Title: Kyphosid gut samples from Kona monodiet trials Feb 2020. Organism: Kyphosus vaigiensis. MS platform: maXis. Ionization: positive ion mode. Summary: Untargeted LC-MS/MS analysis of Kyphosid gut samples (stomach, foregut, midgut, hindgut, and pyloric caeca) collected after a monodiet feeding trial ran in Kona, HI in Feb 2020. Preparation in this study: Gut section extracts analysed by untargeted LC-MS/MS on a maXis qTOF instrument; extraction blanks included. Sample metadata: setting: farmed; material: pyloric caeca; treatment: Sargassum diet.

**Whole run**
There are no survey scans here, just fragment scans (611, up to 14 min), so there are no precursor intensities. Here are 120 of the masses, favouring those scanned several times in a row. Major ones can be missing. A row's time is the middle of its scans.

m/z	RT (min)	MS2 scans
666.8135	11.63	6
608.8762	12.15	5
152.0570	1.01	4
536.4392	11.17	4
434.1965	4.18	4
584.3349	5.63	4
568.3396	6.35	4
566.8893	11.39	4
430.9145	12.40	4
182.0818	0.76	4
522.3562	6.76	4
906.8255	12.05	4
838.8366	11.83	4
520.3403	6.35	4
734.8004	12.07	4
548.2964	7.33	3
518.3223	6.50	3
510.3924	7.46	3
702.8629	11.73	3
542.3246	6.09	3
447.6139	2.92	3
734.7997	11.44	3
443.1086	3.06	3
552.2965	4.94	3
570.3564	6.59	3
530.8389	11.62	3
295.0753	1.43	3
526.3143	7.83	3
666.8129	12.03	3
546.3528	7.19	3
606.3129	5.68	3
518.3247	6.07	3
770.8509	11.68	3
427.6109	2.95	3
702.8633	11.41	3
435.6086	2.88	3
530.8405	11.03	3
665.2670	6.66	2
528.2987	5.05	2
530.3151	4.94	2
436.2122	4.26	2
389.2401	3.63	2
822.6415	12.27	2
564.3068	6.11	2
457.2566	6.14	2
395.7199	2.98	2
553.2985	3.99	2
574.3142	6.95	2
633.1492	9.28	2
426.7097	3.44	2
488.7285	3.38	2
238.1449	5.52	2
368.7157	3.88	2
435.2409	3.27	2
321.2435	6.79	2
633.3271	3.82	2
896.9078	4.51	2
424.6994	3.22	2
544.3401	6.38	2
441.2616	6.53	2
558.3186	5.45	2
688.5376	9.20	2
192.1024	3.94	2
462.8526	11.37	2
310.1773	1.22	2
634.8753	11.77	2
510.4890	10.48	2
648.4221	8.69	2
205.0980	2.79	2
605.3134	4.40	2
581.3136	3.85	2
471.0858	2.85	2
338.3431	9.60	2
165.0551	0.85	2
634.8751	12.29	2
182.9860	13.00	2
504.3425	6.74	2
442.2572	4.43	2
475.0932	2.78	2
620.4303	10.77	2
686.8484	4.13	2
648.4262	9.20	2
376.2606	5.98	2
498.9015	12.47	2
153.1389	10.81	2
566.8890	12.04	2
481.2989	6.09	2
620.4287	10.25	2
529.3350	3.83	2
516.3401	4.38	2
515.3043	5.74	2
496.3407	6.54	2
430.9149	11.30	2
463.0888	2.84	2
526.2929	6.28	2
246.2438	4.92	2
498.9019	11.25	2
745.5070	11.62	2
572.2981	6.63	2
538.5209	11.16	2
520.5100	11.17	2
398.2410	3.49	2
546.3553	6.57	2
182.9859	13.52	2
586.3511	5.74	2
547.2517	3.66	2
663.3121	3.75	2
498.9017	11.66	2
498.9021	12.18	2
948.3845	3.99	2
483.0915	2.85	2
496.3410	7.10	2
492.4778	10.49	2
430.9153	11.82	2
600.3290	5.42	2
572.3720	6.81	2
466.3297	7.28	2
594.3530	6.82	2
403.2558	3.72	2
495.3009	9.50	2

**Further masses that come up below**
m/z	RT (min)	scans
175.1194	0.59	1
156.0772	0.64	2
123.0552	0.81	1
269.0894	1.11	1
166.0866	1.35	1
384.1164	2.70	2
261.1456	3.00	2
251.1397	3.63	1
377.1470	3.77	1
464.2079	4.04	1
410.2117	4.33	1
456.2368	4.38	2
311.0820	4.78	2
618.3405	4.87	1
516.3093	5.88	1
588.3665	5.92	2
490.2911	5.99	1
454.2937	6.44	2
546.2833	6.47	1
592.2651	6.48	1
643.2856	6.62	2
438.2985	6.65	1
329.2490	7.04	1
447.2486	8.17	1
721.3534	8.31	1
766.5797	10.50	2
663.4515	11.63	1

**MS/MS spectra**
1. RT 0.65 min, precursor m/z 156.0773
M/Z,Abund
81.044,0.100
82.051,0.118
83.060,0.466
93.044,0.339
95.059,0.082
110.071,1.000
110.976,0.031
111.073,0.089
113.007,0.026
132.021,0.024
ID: [M+H]+, C6H9N3O2, NC(Cc1cnc[nH]1)C(=O)O, histidine [level 2].
Annotated peaks:
- m/z 110.071 C5H8N3+ histidine immonium
- m/z 95.059 C5H7N2+ loss of CH3NO2
- m/z 93.044 C5H5N2+ loss of CH5NO2
- m/z 83.060 C4H7N2+ (piece *Cc1cnc[nH]1)
- m/z 81.044 C4H5N2+ (piece *Cc1cnc[nH]1)

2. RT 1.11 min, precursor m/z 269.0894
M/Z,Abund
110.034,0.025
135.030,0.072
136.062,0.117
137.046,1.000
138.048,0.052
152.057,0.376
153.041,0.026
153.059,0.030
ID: Likely Inosine, O=c1nc[nH]c2c1ncn2C1OC(CO)C(O)C1O (C10H12N4O5, [M+H]+).
Ranked candidates for C10H12N4O5 [M+H]+:
- Inosine, O=c1nc[nH]c2c1ncn2C1OC(CO)C(O)C1O 0.80
- Allopurinol riboside, OCC1OC(n2ncc3c(O)ncnc32)C(O)C1O 0.04
- other 0.16
Annotated peaks:
- m/z 137.046 C5H5N4O+ (piece *n1cnc2c(=O)nc[nH]c21)
- m/z 135.030 C5H3N4O+ (piece *n1cnc2c(=O)nc[nH]c21)

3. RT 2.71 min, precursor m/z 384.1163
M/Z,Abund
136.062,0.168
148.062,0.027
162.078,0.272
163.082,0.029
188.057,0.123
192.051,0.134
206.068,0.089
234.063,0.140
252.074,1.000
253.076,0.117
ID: Level 2: S-N6-succinyladenosine | C14H17N5O8 | [M+H]+ | O=C(O)CC(Nc1ncnc2c1ncn2C1OC(CO)C(O)C1O)C(=O)O.
Annotated peaks:
- m/z 252.074 C11H12N2O5+•
- m/z 234.063 C9H8N5O3+
- m/z 206.068 C8H8N5O2+
- m/z 192.051 C7H6N5O2+
- m/z 188.057 C8H6N5O+
- m/z 162.078 C7H8N5+
- m/z 148.062 C6H6N5+
- m/z 136.062 C5H6N5+ protonated adenine

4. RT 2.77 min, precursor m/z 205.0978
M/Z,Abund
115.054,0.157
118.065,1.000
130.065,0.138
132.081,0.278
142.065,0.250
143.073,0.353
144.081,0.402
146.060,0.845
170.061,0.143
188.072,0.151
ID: Putatively Tryptophan (C11H12N2O2, [M+H]+): NC(Cc1c[nH]c2ccccc12)C(=O)O.
Annotated peaks:
- m/z 146.060 C9H8NO+ loss of C2H5NO
- m/z 144.081 C10H10N+ loss of CH3NO2
- m/z 143.073 C10H9N+•
- m/z 142.065 C10H8N+ loss of CH5NO2
- m/z 132.081 C9H10N+ (piece *Cc1c[nH]c2ccccc12)
- m/z 130.065 C9H8N+ indolylmethyl (quinolinium)
- m/z 118.065 C8H8N+ (piece *c1c[nH]c2ccccc12)
- m/z 115.054 C9H7+ loss of C2H6N2O2

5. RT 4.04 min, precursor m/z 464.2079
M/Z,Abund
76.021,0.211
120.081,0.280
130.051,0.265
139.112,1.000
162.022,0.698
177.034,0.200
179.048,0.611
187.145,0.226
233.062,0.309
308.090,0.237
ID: [M+H]+ of C19H33N3O8S; probably 4-hydroxynonenal glutathione, CCCCCC(O)C(CC=O)SCC(NC(=O)CCC(N)C(=O)O)C(=O)NCC(=O)O or a near isomer. Likely class: Carboxylic acids and derivatives.
Annotated peaks:
- m/z 308.090 C10H18N3O6S+
- m/z 233.062 C11H11N3OS+•
- m/z 187.145 C9H19N2O2+
- m/z 162.022 C5H8NO3S+
- m/z 139.112 C9H15O+
- m/z 130.051 C5H8NO3+
- m/z 120.081 C8H10N+
- m/z 76.021 C2H6NS+

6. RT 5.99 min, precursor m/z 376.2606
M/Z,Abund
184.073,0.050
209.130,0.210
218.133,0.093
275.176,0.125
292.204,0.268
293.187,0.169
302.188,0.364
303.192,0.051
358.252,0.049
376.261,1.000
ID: Likely CC(C)(C)C(=O)Nc1cc(NC(=O)C(C)(C)C)cc(NC(=O)C(C)(C)C)c1 (C21H33N3O3, [M+H]+). This scan alone may not settle the call.
Ranked candidates for C21H33N3O3 [M+H]+:
- CC(C)(C)C(=O)Nc1cc(NC(=O)C(C)(C)C)cc(NC(=O)C(C)(C)C)c1 0.72
- other 0.28
Annotated peaks:
- m/z 376.261 C21H34N3O3+ (precursor)
- m/z 302.188 C19H26O3+•
- m/z 293.187 C16H25N2O3+ loss of C5H9N
- m/z 292.204 C18H28O3+•
- m/z 275.176 C16H23N2O2+ (piece *c1cc(NC(=O)C(C)(C)C)cc(NC(=O)C(C)(C)C)c1)

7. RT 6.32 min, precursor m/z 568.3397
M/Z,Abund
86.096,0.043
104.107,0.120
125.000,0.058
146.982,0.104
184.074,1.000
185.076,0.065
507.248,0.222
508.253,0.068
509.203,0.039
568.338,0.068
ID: Probably LPC 22:6, C30H50NO7P, as [M+H]+.
Annotated peaks:
- m/z 568.338 C30H51NO7P+ (precursor)
- m/z 184.074 C5H15NO4P+
- m/z 125.000 C2H6O4P+
- m/z 104.107 C5H14NO+
- m/z 86.096 C5H12N+

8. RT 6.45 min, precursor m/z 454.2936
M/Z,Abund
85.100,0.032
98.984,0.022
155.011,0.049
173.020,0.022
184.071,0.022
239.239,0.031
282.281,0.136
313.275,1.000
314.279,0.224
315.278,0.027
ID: [M+H]+ of LPE 16:0, C21H44NO7P (rule-based lipid annotation).
Annotated peaks:
- m/z 313.275 C19H37O3+
- m/z 155.011 C3H8O5P+

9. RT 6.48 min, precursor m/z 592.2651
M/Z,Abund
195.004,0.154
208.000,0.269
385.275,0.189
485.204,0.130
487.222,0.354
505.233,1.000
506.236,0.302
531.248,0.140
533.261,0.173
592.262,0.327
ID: A weak lead: LPS 22:6, C28H44NO9P, [M+Na]+.
Annotated peaks:
- m/z 592.262 C28H44NNaO9P+ (precursor)
- m/z 531.248 C27H41NaO7P+ loss of CH3NO2
- m/z 485.204 C25H35NaO6P+
- m/z 385.275 C25H37O3+

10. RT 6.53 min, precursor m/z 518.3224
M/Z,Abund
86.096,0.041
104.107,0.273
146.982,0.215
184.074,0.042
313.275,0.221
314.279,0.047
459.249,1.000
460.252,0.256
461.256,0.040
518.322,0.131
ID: Tentative: LPC 16:0 (C24H50NO7P, [M+Na]+). Branching and the place of the chain on the backbone are not determined.
Annotated peaks:
- m/z 518.322 C24H50NNaO7P+ (precursor)
- m/z 459.249 C21H41NaO7P+ loss of C3H9N
- m/z 313.275 C19H37O3+
- m/z 146.982 C2H5NaO4P+
- m/z 104.107 C5H14NO+
- m/z 86.096 C5H12N+

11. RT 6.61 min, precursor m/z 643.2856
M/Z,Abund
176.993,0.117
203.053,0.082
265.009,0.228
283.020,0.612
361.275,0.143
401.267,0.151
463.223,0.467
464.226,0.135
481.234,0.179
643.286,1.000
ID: A weak lead: LPI 20:4, C29H49O12P, [M+Na]+.
Annotated peaks:
- m/z 643.286 C29H49NaO12P+ (precursor)
- m/z 463.223 C23H37NaO6P+
- m/z 361.275 C23H37O3+
- m/z 203.053 C6H12NaO6+
- m/z 176.993 C3H7NaO5P+

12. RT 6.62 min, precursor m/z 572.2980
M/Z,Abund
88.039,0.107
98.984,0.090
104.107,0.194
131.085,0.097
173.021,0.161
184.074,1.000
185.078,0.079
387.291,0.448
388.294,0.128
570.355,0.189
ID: A weak lead: LPS 22:5, C28H46NO9P, [M+H]+.
Annotated peaks:
- m/z 387.291 C25H39O3+
- m/z 184.074 C5H15NO4P+
- m/z 173.021 C3H10O6P+
- m/z 131.085 C10H11+
- m/z 104.107 C5H14NO+
- m/z 98.984 H4O4P+
- m/z 88.039 C3H6NO2+

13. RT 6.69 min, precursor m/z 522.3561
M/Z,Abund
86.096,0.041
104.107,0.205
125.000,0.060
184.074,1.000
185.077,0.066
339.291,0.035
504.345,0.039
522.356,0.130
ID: Lipid: LPC 18:1 (C26H52NO7P, [M+H]+).
Annotated peaks:
- m/z 522.356 C26H53NO7P+ (precursor)
- m/z 184.074 C5H15NO4P+
- m/z 125.000 C2H6O4P+
- m/z 104.107 C5H14NO+
- m/z 86.096 C5H12N+

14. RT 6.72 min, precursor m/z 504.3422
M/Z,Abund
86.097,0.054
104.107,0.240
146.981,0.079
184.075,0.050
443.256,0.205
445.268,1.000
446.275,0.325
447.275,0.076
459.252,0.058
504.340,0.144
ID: A weak lead: LPC O-16:0, C24H52NO6P, [M+Na]+.
Annotated peaks:
- m/z 504.340 C24H52NNaO6P+ (precursor)
- m/z 445.268 C21H43NaO6P+ loss of C3H9N
- m/z 146.981 C2H5NaO4P+
- m/z 104.107 C5H14NO+
- m/z 86.097 C5H12N+

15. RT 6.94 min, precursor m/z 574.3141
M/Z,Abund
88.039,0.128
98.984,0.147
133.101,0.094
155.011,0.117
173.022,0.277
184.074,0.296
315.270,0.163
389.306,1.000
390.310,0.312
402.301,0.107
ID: A weak lead: LPS 22:4, C28H48NO9P, [M+H]+.
Annotated peaks:
- m/z 402.301 C25H40NO3+
- m/z 389.306 C25H41O3+
- m/z 315.270 C22H35O+
- m/z 184.074 C5H15NO4P+
- m/z 173.022 C3H10O6P+
- m/z 155.011 C3H8O5P+
- m/z 133.101 C10H13+
- m/z 98.984 H4O4P+
- m/z 88.039 C3H6NO2+

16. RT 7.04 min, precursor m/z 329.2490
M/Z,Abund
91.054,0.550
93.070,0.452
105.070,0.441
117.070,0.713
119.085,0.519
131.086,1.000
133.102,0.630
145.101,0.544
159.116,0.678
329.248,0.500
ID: Probably FA 22:5;O, C22H34O3, as [M+H-H2O]+.
Annotated peaks:
- m/z 329.248 C22H33O2+ (precursor)
- m/z 159.116 C12H15+
- m/z 145.101 C11H13+
- m/z 133.102 C10H13+
- m/z 131.086 C10H11+
- m/z 119.085 C9H11+
- m/z 117.070 C9H9+
- m/z 105.070 C8H9+
- m/z 93.070 C7H9+
- m/z 91.054 C7H7+

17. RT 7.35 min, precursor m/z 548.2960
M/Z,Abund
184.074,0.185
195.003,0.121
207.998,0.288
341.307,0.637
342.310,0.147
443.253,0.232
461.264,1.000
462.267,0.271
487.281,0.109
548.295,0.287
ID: A weak lead: LPS 18:0, C24H48NO9P, [M+Na]+.
Annotated peaks:
- m/z 548.295 C24H48NNaO9P+ (precursor)
- m/z 487.281 C23H45NaO7P+ loss of CH3NO2
- m/z 341.307 C21H41O3+
- m/z 207.998 C3H8NNaO6P+
- m/z 195.003 C3H9NaO6P+

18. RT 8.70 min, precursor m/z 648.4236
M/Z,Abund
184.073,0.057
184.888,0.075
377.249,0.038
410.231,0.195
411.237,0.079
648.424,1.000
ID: A weak lead: PC 25:1;O2, C33H64NO10P, [M+H-H2O]+.
Annotated peaks:
- m/z 648.424 C33H63NO9P+ (precursor)
- m/z 410.231 C18H37NO7P+
- m/z 184.073 C5H15NO4P+

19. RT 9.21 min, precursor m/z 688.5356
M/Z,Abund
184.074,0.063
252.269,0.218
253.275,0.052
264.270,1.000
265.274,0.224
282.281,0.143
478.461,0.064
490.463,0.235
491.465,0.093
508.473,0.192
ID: A weak lead: HexCer 32:1;O3, C38H73NO9, [M+H]+.
Annotated peaks:
- m/z 508.473 C32H62NO3+
- m/z 490.463 C32H60NO2+
- m/z 478.461 C31H60NO2+
- m/z 264.270 C18H34N+
- m/z 252.269 C17H34N+

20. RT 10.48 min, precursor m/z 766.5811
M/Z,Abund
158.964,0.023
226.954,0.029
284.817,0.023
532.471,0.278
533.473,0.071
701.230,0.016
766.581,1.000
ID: A weak lead: HexCer 36:1;O3, C42H81NO9, [M+Na]+. This ion alone may not settle the call.

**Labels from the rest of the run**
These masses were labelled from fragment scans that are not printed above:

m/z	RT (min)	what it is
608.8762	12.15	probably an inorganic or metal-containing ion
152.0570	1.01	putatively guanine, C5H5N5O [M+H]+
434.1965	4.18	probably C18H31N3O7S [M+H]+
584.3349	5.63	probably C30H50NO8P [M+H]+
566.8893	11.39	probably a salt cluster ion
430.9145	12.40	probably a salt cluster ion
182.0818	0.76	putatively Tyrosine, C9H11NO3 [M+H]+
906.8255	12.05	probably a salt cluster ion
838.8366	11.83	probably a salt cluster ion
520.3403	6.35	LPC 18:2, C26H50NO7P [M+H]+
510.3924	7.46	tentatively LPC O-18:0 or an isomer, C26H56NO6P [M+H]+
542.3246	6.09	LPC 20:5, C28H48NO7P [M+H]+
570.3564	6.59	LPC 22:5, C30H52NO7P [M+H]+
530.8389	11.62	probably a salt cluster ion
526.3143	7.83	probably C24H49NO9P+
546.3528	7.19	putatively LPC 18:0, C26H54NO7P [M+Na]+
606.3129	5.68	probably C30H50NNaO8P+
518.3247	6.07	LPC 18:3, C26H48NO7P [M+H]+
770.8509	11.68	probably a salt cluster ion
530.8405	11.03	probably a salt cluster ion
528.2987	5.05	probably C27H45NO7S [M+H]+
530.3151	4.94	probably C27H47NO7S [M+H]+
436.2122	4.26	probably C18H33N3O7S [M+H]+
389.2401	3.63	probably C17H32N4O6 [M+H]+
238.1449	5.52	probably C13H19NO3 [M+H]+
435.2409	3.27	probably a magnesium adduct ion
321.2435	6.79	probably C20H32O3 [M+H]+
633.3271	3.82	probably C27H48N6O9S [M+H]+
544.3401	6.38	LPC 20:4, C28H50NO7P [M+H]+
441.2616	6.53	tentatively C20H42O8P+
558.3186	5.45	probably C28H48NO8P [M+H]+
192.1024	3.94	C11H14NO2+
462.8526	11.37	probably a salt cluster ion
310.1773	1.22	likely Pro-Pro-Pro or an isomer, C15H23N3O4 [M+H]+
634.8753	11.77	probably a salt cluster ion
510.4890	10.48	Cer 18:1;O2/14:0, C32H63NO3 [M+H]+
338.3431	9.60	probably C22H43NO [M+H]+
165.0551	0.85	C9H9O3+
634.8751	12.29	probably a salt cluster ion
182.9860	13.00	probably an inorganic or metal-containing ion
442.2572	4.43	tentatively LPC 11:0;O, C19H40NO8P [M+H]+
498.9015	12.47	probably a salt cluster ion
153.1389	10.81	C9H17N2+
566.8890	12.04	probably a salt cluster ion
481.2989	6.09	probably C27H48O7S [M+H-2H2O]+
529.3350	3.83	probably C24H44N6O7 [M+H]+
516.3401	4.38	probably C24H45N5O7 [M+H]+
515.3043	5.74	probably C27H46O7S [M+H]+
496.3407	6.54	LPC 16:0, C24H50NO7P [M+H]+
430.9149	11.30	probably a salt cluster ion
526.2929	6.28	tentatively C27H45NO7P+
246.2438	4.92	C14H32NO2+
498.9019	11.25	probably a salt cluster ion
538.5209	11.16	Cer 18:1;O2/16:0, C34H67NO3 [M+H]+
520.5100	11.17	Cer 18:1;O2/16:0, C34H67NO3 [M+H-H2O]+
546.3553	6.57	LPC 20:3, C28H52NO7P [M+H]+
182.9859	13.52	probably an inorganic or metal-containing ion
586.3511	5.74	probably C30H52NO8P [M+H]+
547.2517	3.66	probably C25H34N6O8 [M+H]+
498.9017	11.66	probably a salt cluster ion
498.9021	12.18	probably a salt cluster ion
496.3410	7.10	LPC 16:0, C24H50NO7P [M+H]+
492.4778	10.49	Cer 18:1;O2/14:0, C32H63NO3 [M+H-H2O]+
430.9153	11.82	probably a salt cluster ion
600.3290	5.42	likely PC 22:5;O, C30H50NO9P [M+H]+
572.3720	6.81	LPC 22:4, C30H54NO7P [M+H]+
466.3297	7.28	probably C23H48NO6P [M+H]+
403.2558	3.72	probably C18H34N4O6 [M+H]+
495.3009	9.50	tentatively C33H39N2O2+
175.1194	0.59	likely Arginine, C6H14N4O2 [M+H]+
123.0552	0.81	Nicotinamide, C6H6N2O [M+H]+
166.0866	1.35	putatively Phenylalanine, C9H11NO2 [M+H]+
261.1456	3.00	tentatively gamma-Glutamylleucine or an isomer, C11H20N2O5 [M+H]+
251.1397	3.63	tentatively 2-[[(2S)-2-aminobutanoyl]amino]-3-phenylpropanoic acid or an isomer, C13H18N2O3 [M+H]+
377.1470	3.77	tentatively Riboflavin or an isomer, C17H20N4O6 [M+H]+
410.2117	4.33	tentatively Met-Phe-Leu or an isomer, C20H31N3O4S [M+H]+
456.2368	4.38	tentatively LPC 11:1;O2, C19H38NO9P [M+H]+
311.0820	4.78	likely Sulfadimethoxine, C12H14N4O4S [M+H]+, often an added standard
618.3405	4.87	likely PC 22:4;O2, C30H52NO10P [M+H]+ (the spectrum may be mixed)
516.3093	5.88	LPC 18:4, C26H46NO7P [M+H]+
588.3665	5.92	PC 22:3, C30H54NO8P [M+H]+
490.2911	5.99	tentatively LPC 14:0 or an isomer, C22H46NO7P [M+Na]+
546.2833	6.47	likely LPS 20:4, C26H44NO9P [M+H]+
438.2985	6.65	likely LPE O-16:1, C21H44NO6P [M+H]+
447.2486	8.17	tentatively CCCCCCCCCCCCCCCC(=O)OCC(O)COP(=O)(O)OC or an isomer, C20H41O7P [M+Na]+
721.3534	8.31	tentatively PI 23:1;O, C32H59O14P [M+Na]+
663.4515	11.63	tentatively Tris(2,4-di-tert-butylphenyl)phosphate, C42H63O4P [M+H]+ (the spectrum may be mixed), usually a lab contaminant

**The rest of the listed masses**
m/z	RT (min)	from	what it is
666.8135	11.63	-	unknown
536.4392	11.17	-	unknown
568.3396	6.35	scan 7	likely LPC 22:6, C30H50NO7P [M+H]+
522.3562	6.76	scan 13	LPC 18:1, C26H52NO7P [M+H]+
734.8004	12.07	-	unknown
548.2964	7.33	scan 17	tentatively LPS 18:0, C24H48NO9P [M+Na]+
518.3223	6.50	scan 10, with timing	probably [M+Na]+ of the molecule that gives 496.3407 (LPC 16:0)
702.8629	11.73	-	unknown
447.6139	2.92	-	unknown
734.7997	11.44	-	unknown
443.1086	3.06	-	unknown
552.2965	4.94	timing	probably [M+Na]+ of the molecule that gives 530.3151 (C27H47NO7S)
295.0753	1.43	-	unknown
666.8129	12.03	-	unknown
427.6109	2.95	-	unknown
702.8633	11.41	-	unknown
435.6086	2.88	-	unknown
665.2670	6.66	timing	probably [M+2Na-H]+ of the molecule that gives 643.2856 (tentatively LPI 20:4)
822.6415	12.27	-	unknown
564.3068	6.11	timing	probably [M+Na]+ of the molecule that gives 542.3246 (LPC 20:5)
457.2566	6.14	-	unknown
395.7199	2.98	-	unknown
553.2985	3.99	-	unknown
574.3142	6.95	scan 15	tentatively LPS 22:4, C28H48NO9P [M+H]+
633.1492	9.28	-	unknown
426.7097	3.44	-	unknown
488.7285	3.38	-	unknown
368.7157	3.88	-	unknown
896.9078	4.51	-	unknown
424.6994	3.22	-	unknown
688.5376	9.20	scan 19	tentatively HexCer 32:1;O3, C38H73NO9 [M+H]+
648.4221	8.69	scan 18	tentatively PC 25:1;O2, C33H64NO10P [M+H-H2O]+
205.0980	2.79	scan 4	putatively Tryptophan, C11H12N2O2 [M+H]+
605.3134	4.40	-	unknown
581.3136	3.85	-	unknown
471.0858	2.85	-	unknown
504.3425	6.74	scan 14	tentatively LPC O-16:0, C24H52NO6P [M+Na]+
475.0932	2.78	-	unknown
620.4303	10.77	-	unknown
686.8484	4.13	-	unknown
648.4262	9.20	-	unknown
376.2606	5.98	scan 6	likely CC(C)(C)C(=O)Nc1cc(NC(=O)C(C)(C)C)cc(NC(=O)C(C)(C)C)c1, C21H33N3O3 [M+H]+, usually a lab contaminant
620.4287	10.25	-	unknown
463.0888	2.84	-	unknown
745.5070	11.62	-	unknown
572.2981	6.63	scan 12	tentatively LPS 22:5, C28H46NO9P [M+H]+
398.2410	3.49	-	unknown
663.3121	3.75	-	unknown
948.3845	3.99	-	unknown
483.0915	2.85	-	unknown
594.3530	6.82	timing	probably [M+Na]+ of the molecule that gives 572.3720 (LPC 22:4)
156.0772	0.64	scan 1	putatively histidine, C6H9N3O2 [M+H]+
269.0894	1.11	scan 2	likely Inosine, C10H12N4O5 [M+H]+
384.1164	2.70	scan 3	putatively S-N6-succinyladenosine, C14H17N5O8 [M+H]+
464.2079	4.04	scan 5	likely 4-hydroxynonenal glutathione or an isomer, C19H33N3O8S [M+H]+
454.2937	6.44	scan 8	LPE 16:0, C21H44NO7P [M+H]+
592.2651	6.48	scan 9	tentatively LPS 22:6, C28H44NO9P [M+Na]+
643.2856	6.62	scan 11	tentatively LPI 20:4, C29H49O12P [M+Na]+
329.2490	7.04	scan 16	likely FA 22:5;O, C22H34O3 [M+H-H2O]+
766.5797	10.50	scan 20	tentatively HexCer 36:1;O3, C42H81NO9 [M+Na]+

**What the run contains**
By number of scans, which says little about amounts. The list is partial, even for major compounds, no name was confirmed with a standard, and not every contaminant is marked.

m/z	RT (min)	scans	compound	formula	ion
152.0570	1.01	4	putatively guanine	C5H5N5O	[M+H]+
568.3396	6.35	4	likely LPC 22:6	C30H50NO7P	[M+H]+
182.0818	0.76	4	putatively Tyrosine	C9H11NO3	[M+H]+
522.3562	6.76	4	LPC 18:1	C26H52NO7P	[M+H]+
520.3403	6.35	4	LPC 18:2	C26H50NO7P	[M+H]+
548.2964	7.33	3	tentatively LPS 18:0	C24H48NO9P	[M+Na]+
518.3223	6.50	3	LPC 16:0	C24H50NO7P	probably [M+Na]+
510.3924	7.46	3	tentatively LPC O-18:0 or an isomer	C26H56NO6P	[M+H]+
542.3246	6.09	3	LPC 20:5	C28H48NO7P	[M+H]+
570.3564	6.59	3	LPC 22:5	C30H52NO7P	[M+H]+
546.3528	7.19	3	putatively LPC 18:0	C26H54NO7P	[M+Na]+
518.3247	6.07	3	LPC 18:3	C26H48NO7P	[M+H]+
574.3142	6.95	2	tentatively LPS 22:4	C28H48NO9P	[M+H]+
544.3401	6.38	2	LPC 20:4	C28H50NO7P	[M+H]+
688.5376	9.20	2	tentatively HexCer 32:1;O3	C38H73NO9	[M+H]+
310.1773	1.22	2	likely Pro-Pro-Pro or an isomer	C15H23N3O4	[M+H]+
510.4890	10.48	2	Cer 18:1;O2/14:0	C32H63NO3	[M+H]+
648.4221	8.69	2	tentatively PC 25:1;O2	C33H64NO10P	[M+H-H2O]+
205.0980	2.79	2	putatively Tryptophan	C11H12N2O2	[M+H]+
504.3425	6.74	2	tentatively LPC O-16:0	C24H52NO6P	[M+Na]+
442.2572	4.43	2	tentatively LPC 11:0;O	C19H40NO8P	[M+H]+
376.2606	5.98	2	likely CC(C)(C)C(=O)Nc1cc(NC(=O)C(C)(C)C)cc(NC(=O)C(C)(C)C)c1, usually a lab contaminant	C21H33N3O3	[M+H]+
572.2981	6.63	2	tentatively LPS 22:5	C28H46NO9P	[M+H]+
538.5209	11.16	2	Cer 18:1;O2/16:0	C34H67NO3	[M+H]+
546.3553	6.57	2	LPC 20:3	C28H52NO7P	[M+H]+
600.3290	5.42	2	likely PC 22:5;O	C30H50NO9P	[M+H]+
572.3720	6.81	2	LPC 22:4	C30H54NO7P	[M+H]+
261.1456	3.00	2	tentatively gamma-Glutamylleucine or an isomer	C11H20N2O5	[M+H]+
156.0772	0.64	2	putatively histidine	C6H9N3O2	[M+H]+
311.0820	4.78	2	likely Sulfadimethoxine, often an added standard	C12H14N4O4S	[M+H]+
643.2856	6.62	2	tentatively LPI 20:4	C29H49O12P	[M+Na]+
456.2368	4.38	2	tentatively LPC 11:1;O2	C19H38NO9P	[M+H]+
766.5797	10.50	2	tentatively HexCer 36:1;O3	C42H81NO9	[M+Na]+
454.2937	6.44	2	LPE 16:0	C21H44NO7P	[M+H]+
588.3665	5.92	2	PC 22:3	C30H54NO8P	[M+H]+
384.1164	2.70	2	putatively S-N6-succinyladenosine	C14H17N5O8	[M+H]+
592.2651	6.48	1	tentatively LPS 22:6	C28H44NO9P	[M+Na]+
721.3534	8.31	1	tentatively PI 23:1;O	C32H59O14P	[M+Na]+
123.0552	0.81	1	Nicotinamide	C6H6N2O	[M+H]+
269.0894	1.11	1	likely Inosine	C10H12N4O5	[M+H]+
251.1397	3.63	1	tentatively 2-[[(2S)-2-aminobutanoyl]amino]-3-phenylpropanoic acid or an isomer	C13H18N2O3	[M+H]+
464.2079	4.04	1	likely 4-hydroxynonenal glutathione or an isomer	C19H33N3O8S	[M+H]+
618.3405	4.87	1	likely PC 22:4;O2 (the spectrum may be mixed)	C30H52NO10P	[M+H]+
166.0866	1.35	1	putatively Phenylalanine	C9H11NO2	[M+H]+
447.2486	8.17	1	tentatively CCCCCCCCCCCCCCCC(=O)OCC(O)COP(=O)(O)OC or an isomer	C20H41O7P	[M+Na]+
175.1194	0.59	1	likely Arginine	C6H14N4O2	[M+H]+
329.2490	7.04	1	likely FA 22:5;O	C22H34O3	[M+H-H2O]+
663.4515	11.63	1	tentatively Tris(2,4-di-tert-butylphenyl)phosphate (the spectrum may be mixed), usually a lab contaminant	C42H63O4P	[M+H]+
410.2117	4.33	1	tentatively Met-Phe-Leu or an isomer	C20H31N3O4S	[M+H]+
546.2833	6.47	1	likely LPS 20:4	C26H44NO9P	[M+H]+
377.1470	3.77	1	tentatively Riboflavin or an isomer	C17H20N4O6	[M+H]+
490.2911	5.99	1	tentatively LPC 14:0 or an isomer	C22H46NO7P	[M+Na]+
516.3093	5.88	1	LPC 18:4	C26H46NO7P	[M+H]+
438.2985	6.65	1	likely LPE O-16:1	C21H44NO6P	[M+H]+